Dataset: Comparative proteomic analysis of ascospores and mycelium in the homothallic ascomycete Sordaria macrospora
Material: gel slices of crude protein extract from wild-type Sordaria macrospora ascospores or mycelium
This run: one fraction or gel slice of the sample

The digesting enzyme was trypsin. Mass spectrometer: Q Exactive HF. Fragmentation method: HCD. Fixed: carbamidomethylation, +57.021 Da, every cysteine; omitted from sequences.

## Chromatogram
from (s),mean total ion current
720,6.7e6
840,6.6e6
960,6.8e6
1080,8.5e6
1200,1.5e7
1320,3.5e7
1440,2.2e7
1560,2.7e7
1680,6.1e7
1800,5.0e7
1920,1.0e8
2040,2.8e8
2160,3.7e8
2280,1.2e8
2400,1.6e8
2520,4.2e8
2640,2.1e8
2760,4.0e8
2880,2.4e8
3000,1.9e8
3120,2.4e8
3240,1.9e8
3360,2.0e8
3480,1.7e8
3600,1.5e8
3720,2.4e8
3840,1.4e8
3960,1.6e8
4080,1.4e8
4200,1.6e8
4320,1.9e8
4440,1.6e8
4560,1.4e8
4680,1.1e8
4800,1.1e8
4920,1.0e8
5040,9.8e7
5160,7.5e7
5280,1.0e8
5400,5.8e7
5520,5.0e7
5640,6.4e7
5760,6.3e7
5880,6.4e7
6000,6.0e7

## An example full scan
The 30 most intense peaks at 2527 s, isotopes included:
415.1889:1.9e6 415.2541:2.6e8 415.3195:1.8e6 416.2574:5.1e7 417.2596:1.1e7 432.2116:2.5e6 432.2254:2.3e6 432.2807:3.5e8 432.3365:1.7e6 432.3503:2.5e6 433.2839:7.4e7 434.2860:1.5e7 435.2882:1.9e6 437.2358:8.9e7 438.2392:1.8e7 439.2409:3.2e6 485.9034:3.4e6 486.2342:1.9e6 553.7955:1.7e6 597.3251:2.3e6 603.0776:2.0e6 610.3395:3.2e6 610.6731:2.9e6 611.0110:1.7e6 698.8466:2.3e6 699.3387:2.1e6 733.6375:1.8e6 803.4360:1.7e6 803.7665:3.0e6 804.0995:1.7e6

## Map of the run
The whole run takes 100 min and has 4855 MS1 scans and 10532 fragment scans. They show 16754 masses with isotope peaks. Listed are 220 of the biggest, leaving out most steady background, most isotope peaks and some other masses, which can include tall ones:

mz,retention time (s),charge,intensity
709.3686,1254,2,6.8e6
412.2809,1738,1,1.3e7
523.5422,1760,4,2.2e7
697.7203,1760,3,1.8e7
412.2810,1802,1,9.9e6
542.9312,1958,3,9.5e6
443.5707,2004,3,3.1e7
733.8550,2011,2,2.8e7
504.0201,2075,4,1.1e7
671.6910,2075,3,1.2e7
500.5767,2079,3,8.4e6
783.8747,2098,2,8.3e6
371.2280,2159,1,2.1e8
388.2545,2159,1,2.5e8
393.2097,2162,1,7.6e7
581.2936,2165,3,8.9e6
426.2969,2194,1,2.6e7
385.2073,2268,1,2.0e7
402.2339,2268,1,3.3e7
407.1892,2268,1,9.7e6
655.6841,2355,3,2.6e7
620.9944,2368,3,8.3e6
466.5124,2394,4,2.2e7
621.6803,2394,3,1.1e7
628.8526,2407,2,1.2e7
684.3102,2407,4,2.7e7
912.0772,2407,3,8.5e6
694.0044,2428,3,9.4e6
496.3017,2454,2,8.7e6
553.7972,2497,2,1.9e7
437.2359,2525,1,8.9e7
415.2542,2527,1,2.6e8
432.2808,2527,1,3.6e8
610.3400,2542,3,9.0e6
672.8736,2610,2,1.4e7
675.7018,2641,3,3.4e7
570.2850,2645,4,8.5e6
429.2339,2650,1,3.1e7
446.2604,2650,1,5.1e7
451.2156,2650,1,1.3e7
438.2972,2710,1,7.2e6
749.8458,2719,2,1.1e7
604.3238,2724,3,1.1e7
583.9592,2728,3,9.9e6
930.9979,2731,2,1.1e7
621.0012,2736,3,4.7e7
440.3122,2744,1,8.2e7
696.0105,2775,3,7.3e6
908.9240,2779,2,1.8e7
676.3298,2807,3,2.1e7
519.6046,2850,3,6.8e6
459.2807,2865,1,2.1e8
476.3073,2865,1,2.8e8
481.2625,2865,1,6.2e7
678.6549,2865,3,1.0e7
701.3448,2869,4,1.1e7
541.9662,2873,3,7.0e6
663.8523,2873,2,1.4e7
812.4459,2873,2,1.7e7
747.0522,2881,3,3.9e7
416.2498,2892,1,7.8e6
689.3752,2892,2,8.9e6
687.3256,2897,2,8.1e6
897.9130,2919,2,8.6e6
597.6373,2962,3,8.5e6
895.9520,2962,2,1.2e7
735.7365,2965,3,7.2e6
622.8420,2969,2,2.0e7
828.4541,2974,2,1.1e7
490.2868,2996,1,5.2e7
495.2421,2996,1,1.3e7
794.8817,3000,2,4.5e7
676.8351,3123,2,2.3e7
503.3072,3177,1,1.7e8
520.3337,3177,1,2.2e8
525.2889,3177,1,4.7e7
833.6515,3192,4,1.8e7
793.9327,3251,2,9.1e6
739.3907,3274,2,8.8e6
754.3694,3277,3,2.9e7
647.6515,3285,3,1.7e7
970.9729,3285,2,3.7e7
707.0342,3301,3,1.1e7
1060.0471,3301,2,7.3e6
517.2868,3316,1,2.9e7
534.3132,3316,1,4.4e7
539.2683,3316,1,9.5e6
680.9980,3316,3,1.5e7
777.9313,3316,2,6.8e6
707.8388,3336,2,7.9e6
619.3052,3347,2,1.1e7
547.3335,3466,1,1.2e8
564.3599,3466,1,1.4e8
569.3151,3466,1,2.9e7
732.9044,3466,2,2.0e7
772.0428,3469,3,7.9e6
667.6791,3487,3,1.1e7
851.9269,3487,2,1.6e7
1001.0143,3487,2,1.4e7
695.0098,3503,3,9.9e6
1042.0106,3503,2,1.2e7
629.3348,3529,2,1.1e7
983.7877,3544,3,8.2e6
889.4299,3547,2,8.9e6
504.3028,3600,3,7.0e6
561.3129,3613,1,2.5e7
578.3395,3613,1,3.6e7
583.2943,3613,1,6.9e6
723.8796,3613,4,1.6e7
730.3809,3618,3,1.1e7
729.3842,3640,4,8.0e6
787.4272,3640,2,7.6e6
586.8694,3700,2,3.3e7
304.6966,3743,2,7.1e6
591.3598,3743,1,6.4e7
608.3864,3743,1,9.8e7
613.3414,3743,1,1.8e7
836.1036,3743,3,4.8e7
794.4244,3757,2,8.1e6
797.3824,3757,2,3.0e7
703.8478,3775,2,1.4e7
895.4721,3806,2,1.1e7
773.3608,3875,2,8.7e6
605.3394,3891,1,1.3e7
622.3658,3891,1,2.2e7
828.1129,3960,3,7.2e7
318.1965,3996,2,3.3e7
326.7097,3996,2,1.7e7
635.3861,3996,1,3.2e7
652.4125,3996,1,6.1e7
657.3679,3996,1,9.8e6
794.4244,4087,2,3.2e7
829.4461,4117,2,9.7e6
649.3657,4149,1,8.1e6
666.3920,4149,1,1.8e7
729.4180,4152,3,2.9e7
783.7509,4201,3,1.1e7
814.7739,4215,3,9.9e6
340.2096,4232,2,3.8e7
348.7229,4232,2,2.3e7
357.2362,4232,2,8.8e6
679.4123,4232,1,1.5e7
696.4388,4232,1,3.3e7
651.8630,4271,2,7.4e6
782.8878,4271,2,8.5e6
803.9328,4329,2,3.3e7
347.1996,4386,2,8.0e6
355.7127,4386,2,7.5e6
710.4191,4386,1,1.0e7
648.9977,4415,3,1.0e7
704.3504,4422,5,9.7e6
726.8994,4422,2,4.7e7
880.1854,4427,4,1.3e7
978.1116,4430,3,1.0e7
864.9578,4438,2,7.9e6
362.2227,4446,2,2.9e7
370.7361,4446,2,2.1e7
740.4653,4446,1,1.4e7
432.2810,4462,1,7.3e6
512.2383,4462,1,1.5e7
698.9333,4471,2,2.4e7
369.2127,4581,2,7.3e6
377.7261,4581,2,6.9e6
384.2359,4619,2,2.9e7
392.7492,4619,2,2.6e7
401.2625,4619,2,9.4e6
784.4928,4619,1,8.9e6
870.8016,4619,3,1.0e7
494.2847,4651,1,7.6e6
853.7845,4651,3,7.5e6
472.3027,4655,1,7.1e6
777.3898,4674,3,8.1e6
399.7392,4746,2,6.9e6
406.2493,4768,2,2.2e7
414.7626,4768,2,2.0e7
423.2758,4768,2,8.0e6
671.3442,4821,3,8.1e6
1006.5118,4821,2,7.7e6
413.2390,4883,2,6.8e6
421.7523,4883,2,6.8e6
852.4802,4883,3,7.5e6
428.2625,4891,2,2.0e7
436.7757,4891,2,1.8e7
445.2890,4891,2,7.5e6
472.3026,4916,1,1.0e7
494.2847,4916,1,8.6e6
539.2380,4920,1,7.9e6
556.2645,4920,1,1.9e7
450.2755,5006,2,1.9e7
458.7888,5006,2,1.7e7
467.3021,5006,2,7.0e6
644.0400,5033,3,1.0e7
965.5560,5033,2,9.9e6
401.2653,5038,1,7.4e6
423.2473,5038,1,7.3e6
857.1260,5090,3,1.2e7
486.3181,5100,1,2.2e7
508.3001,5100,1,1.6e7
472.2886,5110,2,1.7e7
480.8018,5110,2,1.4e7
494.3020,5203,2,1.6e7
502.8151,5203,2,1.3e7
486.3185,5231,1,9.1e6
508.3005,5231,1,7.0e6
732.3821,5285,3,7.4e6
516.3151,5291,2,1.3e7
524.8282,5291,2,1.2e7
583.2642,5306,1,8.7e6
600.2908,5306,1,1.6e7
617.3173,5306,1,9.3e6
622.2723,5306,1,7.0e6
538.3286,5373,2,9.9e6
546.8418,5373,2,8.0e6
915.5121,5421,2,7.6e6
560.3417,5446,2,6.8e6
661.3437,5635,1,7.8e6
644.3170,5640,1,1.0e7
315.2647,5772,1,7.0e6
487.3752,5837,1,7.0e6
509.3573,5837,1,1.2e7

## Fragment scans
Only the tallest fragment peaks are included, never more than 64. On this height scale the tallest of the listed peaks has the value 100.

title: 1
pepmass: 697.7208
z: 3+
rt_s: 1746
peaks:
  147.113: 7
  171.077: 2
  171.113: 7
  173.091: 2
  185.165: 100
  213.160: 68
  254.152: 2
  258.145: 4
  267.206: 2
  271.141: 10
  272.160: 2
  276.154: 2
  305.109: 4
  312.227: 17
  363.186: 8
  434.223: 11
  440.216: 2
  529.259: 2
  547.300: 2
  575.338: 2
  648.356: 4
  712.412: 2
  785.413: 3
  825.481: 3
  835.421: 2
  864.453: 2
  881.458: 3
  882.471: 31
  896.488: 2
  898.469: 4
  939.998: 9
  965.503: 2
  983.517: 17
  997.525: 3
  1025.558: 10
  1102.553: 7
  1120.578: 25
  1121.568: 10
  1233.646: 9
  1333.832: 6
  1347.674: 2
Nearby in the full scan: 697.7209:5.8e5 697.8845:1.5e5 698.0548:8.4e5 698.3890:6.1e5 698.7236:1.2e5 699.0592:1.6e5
Sequence: VIVATSSSLLHTPHTLASEK (confidence 99%)
Source protein: 5-methyltetrahydropteroyltriglutamate--homocysteine S-methyltransferase (SMACR_05345, A0A8S8ZWH3)
Peaks accounted for:
147.113,y1
276.154,y2
363.186,y3
434.223,y4
547.300,y5
648.356,y6
785.413,y7
882.471,y8
983.517,y9
1120.578,y10
1233.646,y11
939.998,y18²⁺
213.160,b2
312.227,b3
258.145,y2-H2O
173.091,y3-H2O²⁺
864.453,y8-H2O
965.503,y9-H2O
1102.553,y10-H2O
881.458,y17-H2O²⁺
185.165,a2
171.113,int(VA)
254.152,int(VAT-H2O)
272.160,int(VAT)
Further peaks fit a co-eluting peptide: VNGVAELHSDLIK, charge 2, m/z 697.89; its peaks: b3 271.141, y5 575.338, y7 825.481, y9 1025.558

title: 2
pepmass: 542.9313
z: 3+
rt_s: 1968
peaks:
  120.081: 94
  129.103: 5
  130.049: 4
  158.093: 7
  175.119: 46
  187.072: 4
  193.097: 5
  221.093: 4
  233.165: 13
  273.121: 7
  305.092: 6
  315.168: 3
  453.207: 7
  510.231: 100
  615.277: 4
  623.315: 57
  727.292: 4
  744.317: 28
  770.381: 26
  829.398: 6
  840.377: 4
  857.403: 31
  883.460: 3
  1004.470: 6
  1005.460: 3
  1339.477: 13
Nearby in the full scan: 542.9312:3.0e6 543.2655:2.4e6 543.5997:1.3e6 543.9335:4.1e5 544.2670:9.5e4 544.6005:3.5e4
Sequence: KADNEGELFIGYDR (confidence 99%)
Source protein: Catalase-peroxidase (katG, A0A8S8ZXI8)
Peaks accounted for:
175.119,y1
453.207,y3
510.231,y4
623.315,y5
770.381,y6
883.460,y7
315.168,b3
615.277,b6
744.317,b7
857.403,b8
1004.470,b9
158.093,y1-NH3
273.121,y2-NH3
727.292,b7-NH3
840.377,b8-NH3
187.072,int(AD)
193.097,int(GY-CO)
221.093,int(GY)
120.081,imm. F

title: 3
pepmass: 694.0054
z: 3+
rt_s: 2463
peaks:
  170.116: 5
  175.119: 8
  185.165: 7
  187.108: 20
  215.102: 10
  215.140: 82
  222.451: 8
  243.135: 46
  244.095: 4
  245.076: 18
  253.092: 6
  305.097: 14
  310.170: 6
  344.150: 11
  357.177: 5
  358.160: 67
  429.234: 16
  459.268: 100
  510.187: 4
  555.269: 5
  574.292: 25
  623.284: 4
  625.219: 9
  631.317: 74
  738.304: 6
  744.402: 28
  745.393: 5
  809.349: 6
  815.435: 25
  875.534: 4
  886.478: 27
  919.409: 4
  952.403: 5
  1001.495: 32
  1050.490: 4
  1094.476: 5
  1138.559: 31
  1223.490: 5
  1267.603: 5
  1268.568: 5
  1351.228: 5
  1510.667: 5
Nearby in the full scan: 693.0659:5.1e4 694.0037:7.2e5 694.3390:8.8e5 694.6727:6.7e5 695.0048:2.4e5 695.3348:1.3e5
Sequence: IEDVIDQEHDAALGN(+0.98)GGLGR (confidence 99%)
Source protein: Alpha-1,4 glucan phosphorylase (SMACR_09126, A0A8S8ZGG3)
Peaks accounted for:
175.119,y1
459.268,y5
574.292,y6
631.317,y7
744.402,y8
815.435,y9
886.478,y10
1001.495,y11
1138.559,y12
1267.603,y13
1510.667,y15
243.135,b2
358.160,b3
215.140,a2
187.108,int(DV-CO)
215.102,int(DV)
245.076,int(ED)
253.092,int(HD)
357.177,int(IDQ)

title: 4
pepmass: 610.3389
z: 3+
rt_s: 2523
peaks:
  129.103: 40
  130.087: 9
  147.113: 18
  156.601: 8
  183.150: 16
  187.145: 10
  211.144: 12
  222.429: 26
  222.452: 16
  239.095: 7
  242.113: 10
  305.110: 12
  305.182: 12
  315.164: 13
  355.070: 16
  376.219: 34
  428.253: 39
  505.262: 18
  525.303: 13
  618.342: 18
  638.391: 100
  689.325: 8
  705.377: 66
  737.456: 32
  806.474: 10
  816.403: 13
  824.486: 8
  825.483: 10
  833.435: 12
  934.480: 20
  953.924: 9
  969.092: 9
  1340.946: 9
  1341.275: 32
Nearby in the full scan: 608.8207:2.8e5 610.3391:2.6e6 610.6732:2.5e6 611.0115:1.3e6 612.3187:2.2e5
Sequence: KGELPIVSATQSLEASAK (confidence 99%)
Source protein: Heat shock protein Hsp88 (SMACR_01721, A0A8S8ZYJ1)
Peaks accounted for:
147.113,y1
305.182,y3
376.219,y4
505.262,y5
618.342,y6
705.377,y7
833.435,y8
934.480,y9
315.164,b3
428.253,b4
525.303,b5
638.391,b6
737.456,b7
824.486,b8
129.103,y1-H2O
130.087,y1-NH3
816.403,y8-NH3
806.474,b8-H2O
183.150,int(LP-CO)
211.144,int(LP)

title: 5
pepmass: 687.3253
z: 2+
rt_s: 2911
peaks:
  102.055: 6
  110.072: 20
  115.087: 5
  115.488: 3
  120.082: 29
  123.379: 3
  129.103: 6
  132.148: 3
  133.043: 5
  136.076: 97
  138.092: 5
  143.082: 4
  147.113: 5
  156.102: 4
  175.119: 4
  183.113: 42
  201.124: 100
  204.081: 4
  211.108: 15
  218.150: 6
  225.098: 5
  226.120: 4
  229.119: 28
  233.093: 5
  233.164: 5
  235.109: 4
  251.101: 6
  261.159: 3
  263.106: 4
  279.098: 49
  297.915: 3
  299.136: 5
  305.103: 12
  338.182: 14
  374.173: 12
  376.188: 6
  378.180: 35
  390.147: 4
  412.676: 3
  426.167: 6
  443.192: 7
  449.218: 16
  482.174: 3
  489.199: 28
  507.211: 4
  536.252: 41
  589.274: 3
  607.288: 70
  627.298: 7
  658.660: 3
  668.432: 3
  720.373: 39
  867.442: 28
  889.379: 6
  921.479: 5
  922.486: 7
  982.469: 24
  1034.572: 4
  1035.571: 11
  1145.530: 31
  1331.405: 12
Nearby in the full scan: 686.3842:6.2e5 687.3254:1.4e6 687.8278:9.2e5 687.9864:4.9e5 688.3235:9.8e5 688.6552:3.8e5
Sequence: EVYDFLASACAK (confidence 99%)
Source protein: Aconitate hydratase, mitochondrial (SMACR_03518, A0A8S9A201)
Peaks accounted for:
147.113,y1
218.150,y2
378.180,y3
449.218,y4
536.252,y5
607.288,y6
720.373,y7
867.442,y8
982.469,y9
1145.530,y10
229.119,b2
507.211,b4
129.103,y1-H2O
589.274,y6-H2O
211.108,b2-H2O
374.173,b3-H2O
489.199,b4-H2O
102.055,a1
201.124,a2
233.164,int(FL-CO)
235.109,int(DF-CO)
251.101,int(YD-CO)
261.159,int(FL)
263.106,int(DF)
279.098,int(YD)
376.188,int(DFL)
390.147,int(ASAC)
426.167,int(YDF)
120.082,imm. F
133.043,imm. C(cam)
136.076,imm. Y

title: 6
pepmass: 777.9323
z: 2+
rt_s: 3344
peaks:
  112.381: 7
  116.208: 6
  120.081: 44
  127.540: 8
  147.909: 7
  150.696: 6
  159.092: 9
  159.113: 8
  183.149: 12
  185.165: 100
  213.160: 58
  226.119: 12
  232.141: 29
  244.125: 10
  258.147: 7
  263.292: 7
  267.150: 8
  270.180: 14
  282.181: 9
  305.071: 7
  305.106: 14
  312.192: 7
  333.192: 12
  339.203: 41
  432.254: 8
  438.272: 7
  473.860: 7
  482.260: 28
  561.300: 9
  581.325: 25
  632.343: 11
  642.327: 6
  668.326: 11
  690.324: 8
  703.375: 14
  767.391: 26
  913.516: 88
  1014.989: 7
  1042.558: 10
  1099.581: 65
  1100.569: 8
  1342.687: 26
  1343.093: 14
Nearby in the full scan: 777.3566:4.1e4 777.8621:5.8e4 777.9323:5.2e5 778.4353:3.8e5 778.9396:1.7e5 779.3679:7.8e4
Sequence: VLGSVGEPIAAEVWK (confidence 99%)
Source protein: Acetyl-coenzyme A synthetase (SMACR_04207, A0A8S8ZCQ0)
Peaks accounted for:
333.192,y2
432.254,y3
561.300,y4
632.343,y5
703.375,y6
913.516,y8
1042.558,y9
1099.581,y10
1342.687,y13
213.160,b2
270.180,b3
339.203,b4-H2O
438.272,b5-H2O
185.165,a2
258.147,int(LGS)
282.181,int(PIA)
482.260,int(PIAAE)
581.325,int(PIAAEV)
159.092,imm. W

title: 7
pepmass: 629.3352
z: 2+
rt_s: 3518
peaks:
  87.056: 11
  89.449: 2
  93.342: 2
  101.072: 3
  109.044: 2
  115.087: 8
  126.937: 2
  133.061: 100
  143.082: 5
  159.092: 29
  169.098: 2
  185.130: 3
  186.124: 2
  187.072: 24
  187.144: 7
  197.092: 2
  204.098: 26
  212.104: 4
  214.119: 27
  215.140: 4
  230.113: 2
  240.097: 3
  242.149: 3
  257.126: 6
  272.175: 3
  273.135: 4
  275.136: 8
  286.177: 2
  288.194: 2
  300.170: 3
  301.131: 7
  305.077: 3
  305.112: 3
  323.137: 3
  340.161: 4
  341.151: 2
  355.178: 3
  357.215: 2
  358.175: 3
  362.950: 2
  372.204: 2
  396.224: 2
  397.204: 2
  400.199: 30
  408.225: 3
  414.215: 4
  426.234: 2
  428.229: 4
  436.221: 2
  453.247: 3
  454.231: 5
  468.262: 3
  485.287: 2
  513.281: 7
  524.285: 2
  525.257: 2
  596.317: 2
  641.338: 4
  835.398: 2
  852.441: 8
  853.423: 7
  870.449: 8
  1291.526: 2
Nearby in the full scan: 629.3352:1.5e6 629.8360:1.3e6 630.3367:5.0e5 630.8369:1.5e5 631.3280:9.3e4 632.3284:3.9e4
Sequence: VNWIQQTIAAN (confidence 99%)
Source protein: Trypsin (P00761, Sus scrofa), a common contaminant
Peaks accounted for:
133.061,y1
204.098,y2
275.136,y3
214.119,b2
400.199,b3
513.281,b4
641.338,b5
870.449,b7
187.072,y2-NH3
257.126,y3-H2O
197.092,b2-NH3
852.441,b7-H2O
853.423,b7-NH3
186.124,a2
372.204,a3
485.287,a4
115.087,int(AA-CO)
143.082,int(AA)
185.130,int(IA)
187.144,int(TI-CO)
212.104,int(QT-H2O)
215.140,int(TI)
230.113,int(QT)
242.149,int(IQ)
272.175,int(WI-CO)
273.135,int(NW-CO)
286.177,int(TIA)
300.170,int(WI)
301.131,int(NW)
340.161,int(QQT-H2O)
357.215,int(TIAA)
358.175,int(QQT)
414.215,int(NWI)
428.229,int(WIQ)
87.056,imm. N
101.072,imm. Q
159.092,imm. W

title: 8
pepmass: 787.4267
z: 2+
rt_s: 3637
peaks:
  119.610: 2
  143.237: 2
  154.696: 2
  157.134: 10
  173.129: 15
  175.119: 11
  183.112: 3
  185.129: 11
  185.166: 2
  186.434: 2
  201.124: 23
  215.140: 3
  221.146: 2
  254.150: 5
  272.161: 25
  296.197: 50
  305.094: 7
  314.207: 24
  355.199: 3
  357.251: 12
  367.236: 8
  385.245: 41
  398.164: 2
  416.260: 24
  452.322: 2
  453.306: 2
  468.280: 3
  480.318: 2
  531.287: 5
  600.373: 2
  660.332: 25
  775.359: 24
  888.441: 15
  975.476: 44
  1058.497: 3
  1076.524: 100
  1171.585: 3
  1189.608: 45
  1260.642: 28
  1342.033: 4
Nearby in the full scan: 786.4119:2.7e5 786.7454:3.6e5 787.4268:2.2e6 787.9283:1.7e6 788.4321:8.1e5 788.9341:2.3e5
Sequence: LSLAITSLDEDLQR (confidence 99%)
Source protein: NAD-specific glutamate dehydrogenase (SMACR_01896, A0A8S8ZTD9)
Peaks accounted for:
175.119,y1
416.260,y3
531.287,y4
660.332,y5
775.359,y6
888.441,y7
975.476,y8
1076.524,y9
1189.608,y10
1260.642,y11
201.124,b2
314.207,b3
385.245,b4
1171.585,y10-H2O
183.112,b2-H2O
296.197,b3-H2O
367.236,b4-H2O
480.318,b5-H2O
173.129,a2
357.251,a4
157.134,int(LA-CO)
185.129,int(LA)
215.140,int(IT)
254.150,int(SLA-H2O)
272.161,int(SLA)

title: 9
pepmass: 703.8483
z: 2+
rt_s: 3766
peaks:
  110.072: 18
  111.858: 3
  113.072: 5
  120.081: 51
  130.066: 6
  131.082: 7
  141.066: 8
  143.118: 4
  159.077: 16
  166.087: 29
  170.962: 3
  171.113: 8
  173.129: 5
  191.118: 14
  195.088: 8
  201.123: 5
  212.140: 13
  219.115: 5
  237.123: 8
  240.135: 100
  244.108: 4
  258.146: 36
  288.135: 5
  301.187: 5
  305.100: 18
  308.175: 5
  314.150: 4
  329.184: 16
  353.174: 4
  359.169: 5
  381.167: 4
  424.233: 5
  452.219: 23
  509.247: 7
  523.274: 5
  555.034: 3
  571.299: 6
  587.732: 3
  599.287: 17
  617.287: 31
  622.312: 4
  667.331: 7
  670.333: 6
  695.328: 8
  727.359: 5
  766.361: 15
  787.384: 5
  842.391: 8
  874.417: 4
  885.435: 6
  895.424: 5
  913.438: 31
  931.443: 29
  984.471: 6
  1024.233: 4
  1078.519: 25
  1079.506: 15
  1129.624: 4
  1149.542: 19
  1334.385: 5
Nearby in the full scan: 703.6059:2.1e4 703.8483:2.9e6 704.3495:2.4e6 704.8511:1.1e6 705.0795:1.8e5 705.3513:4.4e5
Sequence: GTVAFGSGLHGWAF (confidence 99%)
Source protein: Elongation factor 2 (SMACR_00852, A0A8S9A7J5)
Peaks accounted for:
166.087,y1
237.123,y2
617.287,y5
787.384,y7
874.417,y8
931.443,y9
1078.519,y10
1149.542,y11
159.077,b2
258.146,b3
329.184,b4
984.471,b11
219.115,y2-H2O
913.438,y9-H2O
141.066,b2-H2O
240.135,b3-H2O
131.082,a2
301.187,a4
695.328,prec-NH3²⁺
143.118,int(VA-CO)
171.113,int(VA)
173.129,int(TV-CO)
195.088,int(HG)
201.123,int(TV)
244.108,int(GW)
308.175,int(GLH)
381.167,int(HGW)
110.072,imm. H
120.081,imm. F

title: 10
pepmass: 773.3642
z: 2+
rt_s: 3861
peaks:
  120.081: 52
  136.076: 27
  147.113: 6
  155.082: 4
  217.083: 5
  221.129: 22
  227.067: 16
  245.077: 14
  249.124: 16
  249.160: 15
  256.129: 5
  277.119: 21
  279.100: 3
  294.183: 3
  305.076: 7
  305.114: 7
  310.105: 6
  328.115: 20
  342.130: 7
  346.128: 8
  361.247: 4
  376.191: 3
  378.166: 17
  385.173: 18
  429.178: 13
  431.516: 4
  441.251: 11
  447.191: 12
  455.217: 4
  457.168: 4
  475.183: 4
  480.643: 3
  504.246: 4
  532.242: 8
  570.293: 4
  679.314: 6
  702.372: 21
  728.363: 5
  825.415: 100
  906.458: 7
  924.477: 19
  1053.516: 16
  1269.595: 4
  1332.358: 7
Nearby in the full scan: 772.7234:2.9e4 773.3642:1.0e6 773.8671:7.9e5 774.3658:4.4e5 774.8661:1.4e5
Sequence: EDTFEVPGTEFFK (confidence 99%)
Source protein: Aminopeptidase (SMACR_00380, A0A8S8ZP02)
Peaks accounted for:
147.113,y1
294.183,y2
441.251,y3
570.293,y4
728.363,y6
825.415,y7
924.477,y8
1053.516,y9
245.077,b2
346.128,b3
227.067,b2-H2O
328.115,b3-H2O
475.183,b4-H2O
217.083,a2
155.082,int(PG)
221.129,int(TF-CO)
249.124,int(TF)
256.129,int(PGT)
277.119,int(FE)
378.166,int(TFE)
385.173,int(PGTE)
532.242,int(PGTEF)
679.314,int(PGTEFF)
120.081,imm. F
Further peaks fit a co-eluting peptide: LYDTFGFPEDLTK, charge 2, m/z 773.38; its peaks: y3 361.247, y6 702.372, y8 906.458, y11 1269.595

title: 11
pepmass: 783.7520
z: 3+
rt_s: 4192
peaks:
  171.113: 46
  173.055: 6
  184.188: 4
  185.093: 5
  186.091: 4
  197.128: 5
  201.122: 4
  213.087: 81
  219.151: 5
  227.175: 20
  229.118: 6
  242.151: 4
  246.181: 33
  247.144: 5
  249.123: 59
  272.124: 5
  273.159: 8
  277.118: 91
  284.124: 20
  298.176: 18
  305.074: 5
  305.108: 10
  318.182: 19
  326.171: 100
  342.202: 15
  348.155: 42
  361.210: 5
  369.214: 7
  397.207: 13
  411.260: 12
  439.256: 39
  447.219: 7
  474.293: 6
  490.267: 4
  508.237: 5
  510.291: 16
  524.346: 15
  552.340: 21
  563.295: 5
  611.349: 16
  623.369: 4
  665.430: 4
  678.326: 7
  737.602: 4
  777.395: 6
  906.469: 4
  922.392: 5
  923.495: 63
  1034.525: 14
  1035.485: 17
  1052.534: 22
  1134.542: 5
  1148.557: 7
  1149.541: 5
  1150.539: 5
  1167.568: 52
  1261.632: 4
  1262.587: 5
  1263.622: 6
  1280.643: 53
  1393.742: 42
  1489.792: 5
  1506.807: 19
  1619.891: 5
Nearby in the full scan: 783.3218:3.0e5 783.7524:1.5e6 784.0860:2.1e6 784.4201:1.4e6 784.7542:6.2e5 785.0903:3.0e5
Sequence: AVFEAPDILLLDEPTNHLDVK (confidence 99%)
Source protein: Elongation factor 3 (SMACR_03040, A0A8S8ZNZ7)
Peaks accounted for:
246.181,y2
361.210,y3
474.293,y4
611.349,y5
923.495,y8
1052.534,y9
1167.568,y10
1280.643,y11
1393.742,y12
1506.807,y13
1619.891,y14
171.113,b2
318.182,b3
447.219,b4
906.469,y8-NH3
1034.525,y9-H2O
1149.541,y10-H2O
1150.539,y10-NH3
1263.622,y11-NH3
1489.792,y13-NH3
284.124,int(APD)
326.171,int(PDI)
342.202,int(DIL)
348.155,int(FEA)
397.207,int(APDI)
439.256,int(PDIL)
552.340,int(PDILL)
563.295,int(PTNHL)

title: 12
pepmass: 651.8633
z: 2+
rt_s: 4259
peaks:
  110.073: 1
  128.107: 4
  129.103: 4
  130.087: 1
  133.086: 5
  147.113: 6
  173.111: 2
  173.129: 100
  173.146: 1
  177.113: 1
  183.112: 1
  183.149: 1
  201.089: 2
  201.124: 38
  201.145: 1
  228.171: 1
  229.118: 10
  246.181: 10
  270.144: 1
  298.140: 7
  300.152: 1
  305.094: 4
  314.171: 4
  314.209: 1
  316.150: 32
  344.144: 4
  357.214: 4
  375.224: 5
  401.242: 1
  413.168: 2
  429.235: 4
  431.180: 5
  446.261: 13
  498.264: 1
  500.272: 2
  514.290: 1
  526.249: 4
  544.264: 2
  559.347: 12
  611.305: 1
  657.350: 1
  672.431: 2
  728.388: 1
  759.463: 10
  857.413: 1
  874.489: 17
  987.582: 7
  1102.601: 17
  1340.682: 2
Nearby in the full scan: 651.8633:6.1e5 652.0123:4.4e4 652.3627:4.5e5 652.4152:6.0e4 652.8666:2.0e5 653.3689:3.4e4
Sequence: SLDLDSIIAEVK (confidence 99%)
Source protein: Keratin, type II cytoskeletal 1 (KRT1, P04264, Homo sapiens) (or a close relative), a common contaminant
Peaks accounted for:
147.113,y1
246.181,y2
375.224,y3
446.261,y4
559.347,y5
672.431,y6
759.463,y7
874.489,y8
987.582,y9
1102.601,y10
201.124,b2
316.150,b3
429.235,b4
544.264,b5
129.103,y1-H2O
130.087,y1-NH3
228.171,y2-H2O
357.214,y3-H2O
183.112,b2-H2O
298.140,b3-H2O
526.249,b5-H2O
173.129,a2
401.242,a4
201.089,int(AE)
229.118,int(LD)
314.171,int(IAE)
314.209,int(SII)
344.144,int(DLD)
431.180,int(DLDS)

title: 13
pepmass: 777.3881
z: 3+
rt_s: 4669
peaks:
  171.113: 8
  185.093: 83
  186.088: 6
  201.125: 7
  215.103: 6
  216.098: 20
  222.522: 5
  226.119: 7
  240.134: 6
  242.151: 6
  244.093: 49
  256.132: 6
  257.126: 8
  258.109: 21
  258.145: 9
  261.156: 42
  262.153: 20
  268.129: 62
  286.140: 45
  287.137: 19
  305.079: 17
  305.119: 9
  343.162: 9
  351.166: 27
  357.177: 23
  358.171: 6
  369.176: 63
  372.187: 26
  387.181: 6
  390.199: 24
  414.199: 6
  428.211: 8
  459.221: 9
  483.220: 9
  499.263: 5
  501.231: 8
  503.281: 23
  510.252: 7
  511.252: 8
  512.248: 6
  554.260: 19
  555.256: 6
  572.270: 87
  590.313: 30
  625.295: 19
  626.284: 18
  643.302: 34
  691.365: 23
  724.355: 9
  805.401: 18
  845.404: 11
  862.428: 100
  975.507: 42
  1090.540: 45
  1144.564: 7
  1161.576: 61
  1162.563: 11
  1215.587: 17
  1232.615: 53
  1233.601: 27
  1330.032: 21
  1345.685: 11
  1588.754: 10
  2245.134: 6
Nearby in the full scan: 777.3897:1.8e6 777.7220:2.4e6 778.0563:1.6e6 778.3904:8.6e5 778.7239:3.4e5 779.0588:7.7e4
Sequence: (+42.01)-AATTNAAVDQLAADLGNTSLENK (confidence 99%)
Source protein: Polyadenylate-binding protein (SMACR_03445, A0A8S8ZXM2)
Peaks accounted for:
261.156,y2
390.199,y3
503.281,y4
590.313,y5
691.365,y6
805.401,y7
862.428,y8
975.507,y9
1090.540,y10
1161.576,y11
1232.615,y12
1345.685,y13
185.093,b2
286.140,b3
387.181,b4
501.231,b5
572.270,b6
643.302,b7
372.187,y3-H2O
845.404,y8-NH3
1144.564,y11-NH3
1215.587,y12-NH3
268.129,b3-H2O
369.176,b4-H2O
483.220,b5-H2O
554.260,b6-H2O
625.295,b7-H2O
626.284,b7-NH3
724.355,b8-H2O
258.145,a3
171.113,int(AV)
186.088,int(NA)
201.125,int(SL)
215.103,int(VD)
216.098,int(TN)
242.151,int(QL)
244.093,int(DQ)
257.126,int(NAA)
258.109,int(AAD)
287.137,int(TNA)
343.162,int(VDQ)
357.177,int(DQL)
358.171,int(TNAA)
414.199,int(AVDQ)
428.211,int(DQLA)

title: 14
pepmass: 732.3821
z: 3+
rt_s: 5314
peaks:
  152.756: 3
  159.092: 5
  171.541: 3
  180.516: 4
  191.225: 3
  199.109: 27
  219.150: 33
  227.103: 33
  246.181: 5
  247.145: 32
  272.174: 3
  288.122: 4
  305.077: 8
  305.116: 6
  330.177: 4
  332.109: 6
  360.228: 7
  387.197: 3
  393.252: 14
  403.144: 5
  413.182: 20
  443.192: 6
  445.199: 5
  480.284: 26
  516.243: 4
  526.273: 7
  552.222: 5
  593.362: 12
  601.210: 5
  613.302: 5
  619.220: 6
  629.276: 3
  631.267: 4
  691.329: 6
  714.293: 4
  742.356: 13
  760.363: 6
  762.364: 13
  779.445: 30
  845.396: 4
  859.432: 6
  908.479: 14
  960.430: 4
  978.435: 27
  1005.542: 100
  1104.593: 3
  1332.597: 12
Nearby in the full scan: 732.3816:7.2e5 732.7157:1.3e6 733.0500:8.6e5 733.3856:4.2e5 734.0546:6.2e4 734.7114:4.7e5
Sequence: VFITDDATDLVPEWLSFVK (confidence 99%)
Source protein: Histidine kinase/HSP90-like ATPase domain-containing protein (SMACR_04445, A0A8S8ZWW4)
Peaks accounted for:
246.181,y2
393.252,y3
480.284,y4
593.362,y5
779.445,y6
908.479,y7
1005.542,y8
1104.593,y9
247.145,b2
360.228,b3
691.329,b6
762.364,b7
978.435,b9
859.432,y15-NH3²⁺
845.396,b8-H2O
960.430,b9-H2O
219.150,a2
199.109,int(PE-CO)
227.103,int(PE)
332.109,int(TDD)
403.144,int(TDDA)
413.182,int(PEW)
516.243,int(EWLS)
613.302,int(PEWLS)
760.363,int(PEWLSF)
159.092,imm. W

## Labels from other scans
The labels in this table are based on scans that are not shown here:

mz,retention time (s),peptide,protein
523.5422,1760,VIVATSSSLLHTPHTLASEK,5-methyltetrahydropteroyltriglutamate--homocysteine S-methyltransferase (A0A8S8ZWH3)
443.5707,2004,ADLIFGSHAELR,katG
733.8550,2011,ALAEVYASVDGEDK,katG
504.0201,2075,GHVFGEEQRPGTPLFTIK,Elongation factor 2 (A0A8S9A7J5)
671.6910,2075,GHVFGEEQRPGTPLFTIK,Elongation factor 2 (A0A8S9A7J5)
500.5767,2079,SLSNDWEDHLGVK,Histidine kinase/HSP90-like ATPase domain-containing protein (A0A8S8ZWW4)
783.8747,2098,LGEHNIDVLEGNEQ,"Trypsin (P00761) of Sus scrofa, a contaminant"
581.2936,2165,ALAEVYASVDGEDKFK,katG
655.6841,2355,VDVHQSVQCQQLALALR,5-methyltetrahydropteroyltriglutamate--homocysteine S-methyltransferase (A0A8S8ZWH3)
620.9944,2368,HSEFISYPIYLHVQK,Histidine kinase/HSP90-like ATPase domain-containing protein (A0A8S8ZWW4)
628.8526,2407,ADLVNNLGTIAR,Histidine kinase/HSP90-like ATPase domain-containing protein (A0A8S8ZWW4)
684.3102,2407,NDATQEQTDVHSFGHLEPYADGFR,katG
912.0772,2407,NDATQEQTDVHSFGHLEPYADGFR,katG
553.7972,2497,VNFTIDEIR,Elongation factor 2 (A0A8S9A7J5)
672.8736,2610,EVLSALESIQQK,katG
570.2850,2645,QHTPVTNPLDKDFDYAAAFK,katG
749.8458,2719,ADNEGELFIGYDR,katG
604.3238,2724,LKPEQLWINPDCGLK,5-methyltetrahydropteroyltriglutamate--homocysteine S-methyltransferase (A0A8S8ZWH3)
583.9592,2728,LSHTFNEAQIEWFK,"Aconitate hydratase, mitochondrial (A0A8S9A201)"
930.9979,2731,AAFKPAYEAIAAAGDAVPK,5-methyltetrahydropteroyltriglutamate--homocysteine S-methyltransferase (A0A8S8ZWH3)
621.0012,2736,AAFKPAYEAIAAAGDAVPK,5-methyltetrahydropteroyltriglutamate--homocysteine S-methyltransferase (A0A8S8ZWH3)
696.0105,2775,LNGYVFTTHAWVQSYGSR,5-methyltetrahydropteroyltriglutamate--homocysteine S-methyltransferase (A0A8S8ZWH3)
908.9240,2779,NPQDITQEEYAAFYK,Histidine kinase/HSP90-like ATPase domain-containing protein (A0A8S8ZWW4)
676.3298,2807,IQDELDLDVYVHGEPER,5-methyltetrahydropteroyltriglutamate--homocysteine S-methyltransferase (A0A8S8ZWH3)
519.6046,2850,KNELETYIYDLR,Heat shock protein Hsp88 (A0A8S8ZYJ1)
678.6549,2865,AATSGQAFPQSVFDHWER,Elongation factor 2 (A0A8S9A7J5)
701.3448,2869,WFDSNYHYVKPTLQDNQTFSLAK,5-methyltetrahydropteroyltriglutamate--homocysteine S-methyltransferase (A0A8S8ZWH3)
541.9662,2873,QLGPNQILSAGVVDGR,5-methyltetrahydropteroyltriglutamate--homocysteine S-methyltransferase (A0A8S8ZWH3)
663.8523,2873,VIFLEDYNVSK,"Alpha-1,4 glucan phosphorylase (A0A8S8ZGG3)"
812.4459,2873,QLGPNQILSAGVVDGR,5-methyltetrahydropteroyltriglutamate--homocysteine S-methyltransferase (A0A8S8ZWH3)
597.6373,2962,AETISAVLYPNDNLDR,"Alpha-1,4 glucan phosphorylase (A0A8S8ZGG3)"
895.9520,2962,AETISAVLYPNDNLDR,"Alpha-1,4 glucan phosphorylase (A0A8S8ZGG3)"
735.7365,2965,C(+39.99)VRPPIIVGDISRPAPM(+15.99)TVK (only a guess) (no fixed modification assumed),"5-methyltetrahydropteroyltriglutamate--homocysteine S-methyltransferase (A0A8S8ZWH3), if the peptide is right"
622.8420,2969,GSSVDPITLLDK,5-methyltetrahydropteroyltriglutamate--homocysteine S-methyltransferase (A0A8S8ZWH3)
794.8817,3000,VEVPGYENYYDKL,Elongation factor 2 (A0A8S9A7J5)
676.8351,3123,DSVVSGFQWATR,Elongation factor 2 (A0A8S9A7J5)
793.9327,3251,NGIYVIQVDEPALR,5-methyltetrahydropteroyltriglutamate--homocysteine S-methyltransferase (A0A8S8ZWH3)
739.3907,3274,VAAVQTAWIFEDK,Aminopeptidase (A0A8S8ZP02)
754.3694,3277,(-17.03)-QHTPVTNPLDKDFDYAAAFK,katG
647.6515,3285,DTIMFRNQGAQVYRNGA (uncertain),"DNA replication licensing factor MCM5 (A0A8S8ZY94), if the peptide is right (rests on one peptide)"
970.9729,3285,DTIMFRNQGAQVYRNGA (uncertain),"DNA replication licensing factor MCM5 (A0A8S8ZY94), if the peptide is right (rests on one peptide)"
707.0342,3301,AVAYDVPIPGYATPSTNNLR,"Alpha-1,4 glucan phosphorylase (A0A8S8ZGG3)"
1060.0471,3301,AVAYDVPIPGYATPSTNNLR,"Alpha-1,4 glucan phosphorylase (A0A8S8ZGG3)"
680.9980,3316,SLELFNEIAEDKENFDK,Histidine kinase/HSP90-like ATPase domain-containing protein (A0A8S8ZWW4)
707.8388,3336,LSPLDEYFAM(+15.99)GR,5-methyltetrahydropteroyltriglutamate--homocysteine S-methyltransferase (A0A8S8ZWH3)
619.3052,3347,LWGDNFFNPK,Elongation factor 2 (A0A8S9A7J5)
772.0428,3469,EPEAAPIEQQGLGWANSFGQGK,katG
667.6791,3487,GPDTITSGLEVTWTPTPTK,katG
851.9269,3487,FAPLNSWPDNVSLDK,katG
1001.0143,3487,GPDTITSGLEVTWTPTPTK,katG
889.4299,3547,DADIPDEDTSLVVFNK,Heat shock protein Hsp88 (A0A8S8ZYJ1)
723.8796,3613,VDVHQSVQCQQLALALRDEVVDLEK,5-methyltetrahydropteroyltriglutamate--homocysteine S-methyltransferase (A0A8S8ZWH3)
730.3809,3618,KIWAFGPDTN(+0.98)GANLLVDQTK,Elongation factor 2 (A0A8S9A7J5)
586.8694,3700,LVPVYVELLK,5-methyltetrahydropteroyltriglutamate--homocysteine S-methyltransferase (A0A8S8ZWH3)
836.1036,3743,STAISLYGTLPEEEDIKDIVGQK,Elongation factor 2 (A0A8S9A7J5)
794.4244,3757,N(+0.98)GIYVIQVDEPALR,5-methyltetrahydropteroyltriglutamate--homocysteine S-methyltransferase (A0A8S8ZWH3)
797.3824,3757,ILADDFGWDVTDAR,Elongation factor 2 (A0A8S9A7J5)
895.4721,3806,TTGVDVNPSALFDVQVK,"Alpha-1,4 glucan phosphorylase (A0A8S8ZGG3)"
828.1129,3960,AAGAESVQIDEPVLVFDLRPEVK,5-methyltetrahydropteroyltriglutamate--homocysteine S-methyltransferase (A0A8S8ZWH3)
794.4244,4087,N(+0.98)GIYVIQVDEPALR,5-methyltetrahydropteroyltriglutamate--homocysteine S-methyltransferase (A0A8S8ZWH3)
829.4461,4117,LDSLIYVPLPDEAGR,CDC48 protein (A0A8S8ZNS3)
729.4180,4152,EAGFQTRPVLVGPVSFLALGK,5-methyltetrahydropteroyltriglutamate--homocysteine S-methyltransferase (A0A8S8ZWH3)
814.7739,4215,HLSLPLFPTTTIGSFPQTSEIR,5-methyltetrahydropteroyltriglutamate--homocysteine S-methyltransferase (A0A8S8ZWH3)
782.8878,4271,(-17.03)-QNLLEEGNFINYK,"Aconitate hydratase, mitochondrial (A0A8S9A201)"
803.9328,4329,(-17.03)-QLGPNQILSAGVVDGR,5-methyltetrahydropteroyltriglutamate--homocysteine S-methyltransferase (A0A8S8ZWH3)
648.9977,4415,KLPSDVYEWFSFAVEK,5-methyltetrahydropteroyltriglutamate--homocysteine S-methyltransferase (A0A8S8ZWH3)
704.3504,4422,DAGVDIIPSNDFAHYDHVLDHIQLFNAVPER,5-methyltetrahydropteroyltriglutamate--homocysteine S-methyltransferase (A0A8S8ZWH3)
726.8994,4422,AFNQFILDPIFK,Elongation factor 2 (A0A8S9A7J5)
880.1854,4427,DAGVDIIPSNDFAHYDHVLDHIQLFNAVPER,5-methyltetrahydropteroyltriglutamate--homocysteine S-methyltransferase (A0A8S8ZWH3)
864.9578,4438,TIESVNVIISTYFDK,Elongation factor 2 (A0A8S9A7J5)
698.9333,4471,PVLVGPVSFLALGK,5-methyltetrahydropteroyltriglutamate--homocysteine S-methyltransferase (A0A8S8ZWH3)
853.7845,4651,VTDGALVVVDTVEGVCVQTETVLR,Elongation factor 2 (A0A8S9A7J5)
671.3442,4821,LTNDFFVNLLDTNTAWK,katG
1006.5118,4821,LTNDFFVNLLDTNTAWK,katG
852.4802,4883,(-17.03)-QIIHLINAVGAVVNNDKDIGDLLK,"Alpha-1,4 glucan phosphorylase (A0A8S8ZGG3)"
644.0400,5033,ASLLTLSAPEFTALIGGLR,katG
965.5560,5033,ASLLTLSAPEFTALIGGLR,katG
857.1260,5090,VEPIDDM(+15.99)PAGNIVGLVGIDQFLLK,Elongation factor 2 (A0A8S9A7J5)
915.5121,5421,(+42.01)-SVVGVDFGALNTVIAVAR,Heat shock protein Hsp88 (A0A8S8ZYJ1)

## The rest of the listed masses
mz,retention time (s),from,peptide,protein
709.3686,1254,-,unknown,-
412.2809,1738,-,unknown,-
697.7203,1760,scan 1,VIVATSSSLLHTPHTLASEK,5-methyltetrahydropteroyltriglutamate--homocysteine S-methyltransferase (A0A8S8ZWH3)
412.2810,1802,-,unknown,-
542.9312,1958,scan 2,KADNEGELFIGYDR,katG
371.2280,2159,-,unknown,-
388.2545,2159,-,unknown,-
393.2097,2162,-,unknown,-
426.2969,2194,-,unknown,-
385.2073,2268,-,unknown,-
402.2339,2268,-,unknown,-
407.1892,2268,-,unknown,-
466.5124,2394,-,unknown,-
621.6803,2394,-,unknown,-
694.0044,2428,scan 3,IEDVIDQEHDAALGN(+0.98)GGLGR,"Alpha-1,4 glucan phosphorylase (A0A8S8ZGG3)"
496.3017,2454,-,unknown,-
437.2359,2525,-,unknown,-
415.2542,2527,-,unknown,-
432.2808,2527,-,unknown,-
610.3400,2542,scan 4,KGELPIVSATQSLEASAK,Heat shock protein Hsp88 (A0A8S8ZYJ1)
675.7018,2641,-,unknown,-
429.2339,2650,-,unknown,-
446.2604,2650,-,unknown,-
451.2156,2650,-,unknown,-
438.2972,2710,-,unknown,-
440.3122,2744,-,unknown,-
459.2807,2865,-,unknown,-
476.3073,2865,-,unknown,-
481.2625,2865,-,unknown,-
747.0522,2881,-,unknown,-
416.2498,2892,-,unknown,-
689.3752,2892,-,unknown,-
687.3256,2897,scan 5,EVYDFLASACAK,"Aconitate hydratase, mitochondrial (A0A8S9A201)"
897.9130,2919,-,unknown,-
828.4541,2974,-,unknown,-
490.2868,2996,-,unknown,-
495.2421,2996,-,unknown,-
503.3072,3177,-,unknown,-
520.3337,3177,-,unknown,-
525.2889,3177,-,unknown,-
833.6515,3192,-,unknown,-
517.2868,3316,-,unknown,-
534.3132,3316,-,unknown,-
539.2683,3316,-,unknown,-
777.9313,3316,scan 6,VLGSVGEPIAAEVWK,Acetyl-coenzyme A synthetase (A0A8S8ZCQ0)
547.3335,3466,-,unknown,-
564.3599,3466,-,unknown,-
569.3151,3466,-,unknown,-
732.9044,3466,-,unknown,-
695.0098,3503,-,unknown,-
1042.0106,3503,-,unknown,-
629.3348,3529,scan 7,VNWIQQTIAAN,"Trypsin (P00761) of Sus scrofa, a contaminant"
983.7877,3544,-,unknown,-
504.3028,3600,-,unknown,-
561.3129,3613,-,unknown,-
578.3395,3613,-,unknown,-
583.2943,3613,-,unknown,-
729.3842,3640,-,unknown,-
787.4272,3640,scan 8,LSLAITSLDEDLQR,NAD-specific glutamate dehydrogenase (A0A8S8ZTD9)
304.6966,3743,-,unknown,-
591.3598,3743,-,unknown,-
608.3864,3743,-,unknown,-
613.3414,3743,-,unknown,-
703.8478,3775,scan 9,GTVAFGSGLHGWAF,Elongation factor 2 (A0A8S9A7J5)
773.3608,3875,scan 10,EDTFEVPGTEFFK,Aminopeptidase (A0A8S8ZP02)
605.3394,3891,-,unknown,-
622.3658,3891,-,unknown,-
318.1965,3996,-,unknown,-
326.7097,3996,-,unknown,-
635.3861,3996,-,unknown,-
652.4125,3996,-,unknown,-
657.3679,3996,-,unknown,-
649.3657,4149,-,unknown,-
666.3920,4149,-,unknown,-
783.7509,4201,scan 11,AVFEAPDILLLDEPTNHLDVK,Elongation factor 3 (A0A8S8ZNZ7)
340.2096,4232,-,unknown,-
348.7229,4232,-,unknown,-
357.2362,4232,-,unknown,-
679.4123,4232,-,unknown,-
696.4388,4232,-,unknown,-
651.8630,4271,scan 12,SLDLDSIIAEVK,"KRT1 of Homo sapiens (or a close relative), a contaminant"
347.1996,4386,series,"likely a PEG-type polymer or detergent, one of a series with steps of C2H4O",-
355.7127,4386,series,"likely a PEG-type polymer or detergent, one of a series with steps of C2H4O",-
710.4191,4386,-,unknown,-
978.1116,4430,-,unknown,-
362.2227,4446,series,"likely a PEG-type polymer or detergent, one of a series with steps of C2H4O",-
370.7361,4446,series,"likely a PEG-type polymer or detergent, one of a series with steps of C2H4O",-
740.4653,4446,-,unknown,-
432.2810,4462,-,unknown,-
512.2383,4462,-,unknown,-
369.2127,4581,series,"likely a PEG-type polymer or detergent, one of a series with steps of C2H4O",-
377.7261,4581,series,"likely a PEG-type polymer or detergent, one of a series with steps of C2H4O",-
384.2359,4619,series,"likely a PEG-type polymer or detergent, one of a series with steps of C2H4O",-
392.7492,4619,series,"likely a PEG-type polymer or detergent, one of a series with steps of C2H4O",-
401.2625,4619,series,"likely a PEG-type polymer or detergent, one of a series with steps of C2H4O",-
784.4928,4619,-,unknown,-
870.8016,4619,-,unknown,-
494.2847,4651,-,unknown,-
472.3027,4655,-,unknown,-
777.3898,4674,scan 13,(+42.01)-AATTNAAVDQLAADLGNTSLENK,Polyadenylate-binding protein (A0A8S8ZXM2)
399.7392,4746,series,"likely a PEG-type polymer or detergent, one of a series with steps of C2H4O",-
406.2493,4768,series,"likely a PEG-type polymer or detergent, one of a series with steps of C2H4O",-
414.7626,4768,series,"likely a PEG-type polymer or detergent, one of a series with steps of C2H4O",-
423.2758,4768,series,"likely a PEG-type polymer or detergent, one of a series with steps of C2H4O",-
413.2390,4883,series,"likely a PEG-type polymer or detergent, one of a series with steps of C2H4O",-
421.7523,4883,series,"likely a PEG-type polymer or detergent, one of a series with steps of C2H4O",-
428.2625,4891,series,"likely a PEG-type polymer or detergent, one of a series with steps of C2H4O",-
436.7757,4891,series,"likely a PEG-type polymer or detergent, one of a series with steps of C2H4O",-
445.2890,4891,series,"likely a PEG-type polymer or detergent, one of a series with steps of C2H4O",-
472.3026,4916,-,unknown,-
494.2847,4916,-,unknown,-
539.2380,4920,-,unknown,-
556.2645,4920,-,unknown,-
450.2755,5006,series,"likely a PEG-type polymer or detergent, one of a series with steps of C2H4O",-
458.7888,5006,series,"likely a PEG-type polymer or detergent, one of a series with steps of C2H4O",-
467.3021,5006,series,"likely a PEG-type polymer or detergent, one of a series with steps of C2H4O",-
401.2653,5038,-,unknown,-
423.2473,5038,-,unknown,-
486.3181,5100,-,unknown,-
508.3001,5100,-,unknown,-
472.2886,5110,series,"likely a PEG-type polymer or detergent, one of a series with steps of C2H4O",-
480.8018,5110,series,"likely a PEG-type polymer or detergent, one of a series with steps of C2H4O",-
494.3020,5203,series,"likely a PEG-type polymer or detergent, one of a series with steps of C2H4O",-
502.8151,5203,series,"likely a PEG-type polymer or detergent, one of a series with steps of C2H4O",-
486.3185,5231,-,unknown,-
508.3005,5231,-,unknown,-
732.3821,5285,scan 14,VFITDDATDLVPEWLSFVK,Histidine kinase/HSP90-like ATPase domain-containing protein (A0A8S8ZWW4)
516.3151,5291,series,"likely a PEG-type polymer or detergent, one of a series with steps of C2H4O",-
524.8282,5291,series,"likely a PEG-type polymer or detergent, one of a series with steps of C2H4O",-
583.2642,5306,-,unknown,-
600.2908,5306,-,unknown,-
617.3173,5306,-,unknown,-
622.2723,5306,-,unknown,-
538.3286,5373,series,"likely a PEG-type polymer or detergent, one of a series with steps of C2H4O",-
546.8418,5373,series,"likely a PEG-type polymer or detergent, one of a series with steps of C2H4O",-
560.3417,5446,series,"likely a PEG-type polymer or detergent, one of a series with steps of C2H4O",-
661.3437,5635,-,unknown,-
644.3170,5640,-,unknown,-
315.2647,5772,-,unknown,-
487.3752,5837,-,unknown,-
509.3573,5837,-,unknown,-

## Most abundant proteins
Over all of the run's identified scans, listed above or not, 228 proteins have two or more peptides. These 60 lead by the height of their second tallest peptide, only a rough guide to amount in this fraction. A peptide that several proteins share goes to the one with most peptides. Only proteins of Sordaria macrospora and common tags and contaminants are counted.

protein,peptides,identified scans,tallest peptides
"5-methyltetrahydropteroyltriglutamate--homocysteine S-methyltransferase (SMACR_05345, A0A8S8ZWH3)",55,200,7.2e7 4.7e7 3.3e7
"Elongation factor 2 (SMACR_00852, A0A8S9A7J5)",52,188,4.8e7 4.7e7 4.5e7
"Catalase-peroxidase (katG, A0A8S8ZXI8)",41,127,3.1e7 2.9e7 2.8e7
"Histidine kinase/HSP90-like ATPase domain-containing protein (SMACR_04445, A0A8S8ZWW4)",32,97,3.8e7 1.8e7 1.5e7
"Alpha-1,4 glucan phosphorylase (SMACR_09126, A0A8S8ZGG3)",40,97,1.4e7 1.2e7 1.1e7
"Heat shock protein Hsp88 (SMACR_01721, A0A8S8ZYJ1)",28,74,9.0e6 8.9e6 7.6e6
"Aminopeptidase (SMACR_00380, A0A8S8ZP02)",41,88,8.8e6 8.7e6 6.4e6
"Aconitate hydratase, mitochondrial (SMACR_03518, A0A8S9A201)",27,63,9.9e6 8.5e6 8.1e6
"Trypsin (P00761, Sus scrofa), a common contaminant",10,21,1.1e7 8.3e6 6.6e6
"NAD-specific glutamate dehydrogenase (SMACR_01896, A0A8S8ZTD9)",32,60,7.6e6 6.0e6 5.6e6
"CDC48 protein (SMACR_00109, A0A8S8ZNS3)",32,56,9.7e6 6.0e6 4.2e6
"Polyadenylate-binding protein (SMACR_03445, A0A8S8ZXM2)",20,33,8.1e6 6.0e6 5.7e6
"Elongation factor 3 (SMACR_03040, A0A8S8ZNZ7)",35,68,1.1e7 5.8e6 5.6e6
"Phosphoketolase (SMACR_06396, A0A8S8ZI62)",19,31,5.9e6 5.5e6 4.4e6
"Valine--tRNA ligase, mitochondrial (SMACR_05409, A0A8S8ZMW2)",22,29,4.6e6 4.5e6 3.0e6
"Leukotriene A-4 hydrolase homolog (SMACR_09169, A0A8S9A0X3)",23,41,4.7e6 4.4e6 3.2e6
"Acetyl-coenzyme A synthetase (SMACR_04207, A0A8S8ZCQ0)",18,27,6.8e6 3.9e6 3.1e6
"Transketolase (SMACR_04018, A0A8S8ZPE7)",20,34,3.7e6 3.6e6 2.6e6
"Pyruvate carboxylase (SMACR_05967, A0A8S8ZUM7)",31,50,4.8e6 3.5e6 3.2e6
"Keratin, type II cytoskeletal 1 (KRT1, P04264, Homo sapiens), a common contaminant",17,28,7.4e6 3.3e6 2.7e6
"Uncharacterized protein (SMACR_01977, A0A8S8ZPR4)",10,18,3.4e6 3.3e6 1.9e6
"Eukaryotic translation initiation factor 3 subunit C (NIP1, A0A8S8ZJD4)",17,25,3.3e6 3.0e6 2.1e6
"Alanine--tRNA ligase (ALA1, A0A8S8ZG11)",29,48,3.7e6 2.9e6 2.9e6
"glutamine--fructose-6-phosphate transaminase (isomerizing) (SMACR_00314, A0A8S9A5X9)",16,25,4.2e6 2.8e6 1.8e6
"leucine--tRNA ligase (SMACR_08166, A0A8S8ZKG9)",27,39,3.6e6 2.6e6 2.4e6
"1,4-alpha-glucan-branching enzyme (SMACR_04163, A0A8S8ZS78)",16,24,3.2e6 2.5e6 1.4e6
"Importin N-terminal domain-containing protein (SMACR_02502, A0A8S8ZG42)",22,31,3.1e6 2.4e6 1.7e6
"Probable endonuclease LCL3 (SMACR_05033, A0A8S9A2R0)",22,30,2.7e6 2.4e6 2.3e6
"Glycogen [starch] synthase (SMACR_06646, A0A8S8ZZL8)",16,24,3.2e6 2.4e6 2.3e6
"Beta-mannosidase B (SMACR_01576, A0A8S8ZWR7)",12,14,2.8e6 2.4e6 1.3e6
"Ubiquitin-activating enzyme E1 1 (SMACR_01774, A0A8S9A3E3)",30,46,2.7e6 2.3e6 2.2e6
"threonine--tRNA ligase (SMACR_03505, A0A8S8ZFC1)",16,29,4.4e6 2.2e6 2.0e6
"Eukaryotic translation initiation factor 3 subunit B (PRT1, A0A8S9A3D2)",20,27,3.2e6 2.2e6 2.1e6
"assimilatory sulfite reductase (NADPH) (SMACR_00661, A0A8S8ZWQ2)",22,29,2.1e6 2.1e6 1.5e6
"ATP-dependent 6-phosphofructokinase (SMACR_01314, A0A8S8ZWE2)",8,12,3.3e7 2.1e6 2.9e5
"3-isopropylmalate dehydratase (SMACR_01760, A0A8S8ZY95)",19,24,3.3e6 2.0e6 1.7e6
"Coatomer subunit gamma (SMACR_05435, A0A8S8ZPL8)",13,17,2.4e6 2.0e6 1.3e6
"26S proteasome regulatory subunit RPN1 (SMACR_04798, A0A8S9A7L0)",16,26,3.0e6 1.8e6 1.7e6
"C-1-tetrahydrofolate synthase, cytoplasmic (SMACR_06300, A0A8S9A023)",21,23,2.0e6 1.8e6 1.6e6
"Histidine biosynthesis trifunctional protein (SMACR_02870, A0A8S8ZWA6)",16,20,3.6e6 1.8e6 1.7e6
"Trehalose-6-phosphate phosphatase (SMACR_07606, A0A8S9A197)",14,19,3.2e6 1.8e6 1.6e6
"Tryptophan synthase (SMACR_08139, A0A8S8ZDN7)",14,19,2.4e6 1.8e6 1.1e6
"Coatomer subunit beta (SMACR_07343, A0A8S8ZH61)",23,27,2.2e6 1.7e6 1.1e6
"Transketolase-like pyrimidine-binding domain-containing protein (SMACR_04160, A0A8S8ZP83)",11,20,2.1e6 1.7e6 1.7e6
"AMP-dependent synthetase/ligase domain-containing protein (SMACR_01764, A0A8S9A0U6)",13,14,2.7e6 1.6e6 1.2e6
"Glycosyl transferase family 1 domain-containing protein (SMACR_05699, A0A8S8ZNX9)",10,14,1.7e6 1.6e6 1.1e6
"DUF2433 domain-containing protein (SMACR_00681, A0A8S8ZWR2)",9,12,1.7e6 1.6e6 1.5e6
"Keratin, type II cytoskeletal 2 epidermal (KRT2, P35908, Homo sapiens), a common contaminant",8,12,2.1e6 1.6e6 7.5e5
"Phosphoribosylglycinamide synthetase C-domain domain-containing protein (SMACR_02248, A0A8S8ZEJ9)",6,11,3.0e6 1.6e6 1.1e6
"Ribosome-associated complex subunit SSZ1 (SMACR_01370, A0A8S8ZW18)",9,9,2.8e6 1.6e6 1.6e6
"FAD/NAD(P)-binding domain-containing protein (SMACR_05687, A0A8S8ZW16)",16,21,2.3e6 1.5e6 1.5e6
"Presequence protease, mitochondrial (SMACR_03968, A0A8S9A362)",19,21,5.5e6 1.4e6 1.3e6
"Importin N-terminal domain-containing protein (SMACR_03526, A0A8S9A677)",15,20,1.9e6 1.4e6 9.7e5
"Importin-95 (SMACR_05454, A0A8S8ZI08)",9,15,1.7e6 1.4e6 5.8e5
"Uncharacterized protein (SMACR_08461, A0A8S8ZEN4)",14,16,2.5e6 1.2e6 8.0e5
"Protein transport protein SEC23 (SMACR_04008, A0A8S8ZPE0)",10,16,1.8e6 1.2e6 1.1e6
"dynamin GTPase (SMACR_08468, A0A8S8ZH50)",12,14,3.4e6 1.2e6 1.1e6
"Eukaryotic translation initiation factor 3 subunit D (SMACR_00329, A0A8S9A703)",8,8,2.6e6 1.2e6 7.1e5
"Uncharacterized protein (SMACR_01474, A0A8S8ZUC3)",11,19,1.1e6 1.1e6 1.1e6
"Vacuolar protein sorting-associated protein 1 (SMACR_04485, A0A8S8ZX08)",11,12,1.8e6 1.1e6 6.8e5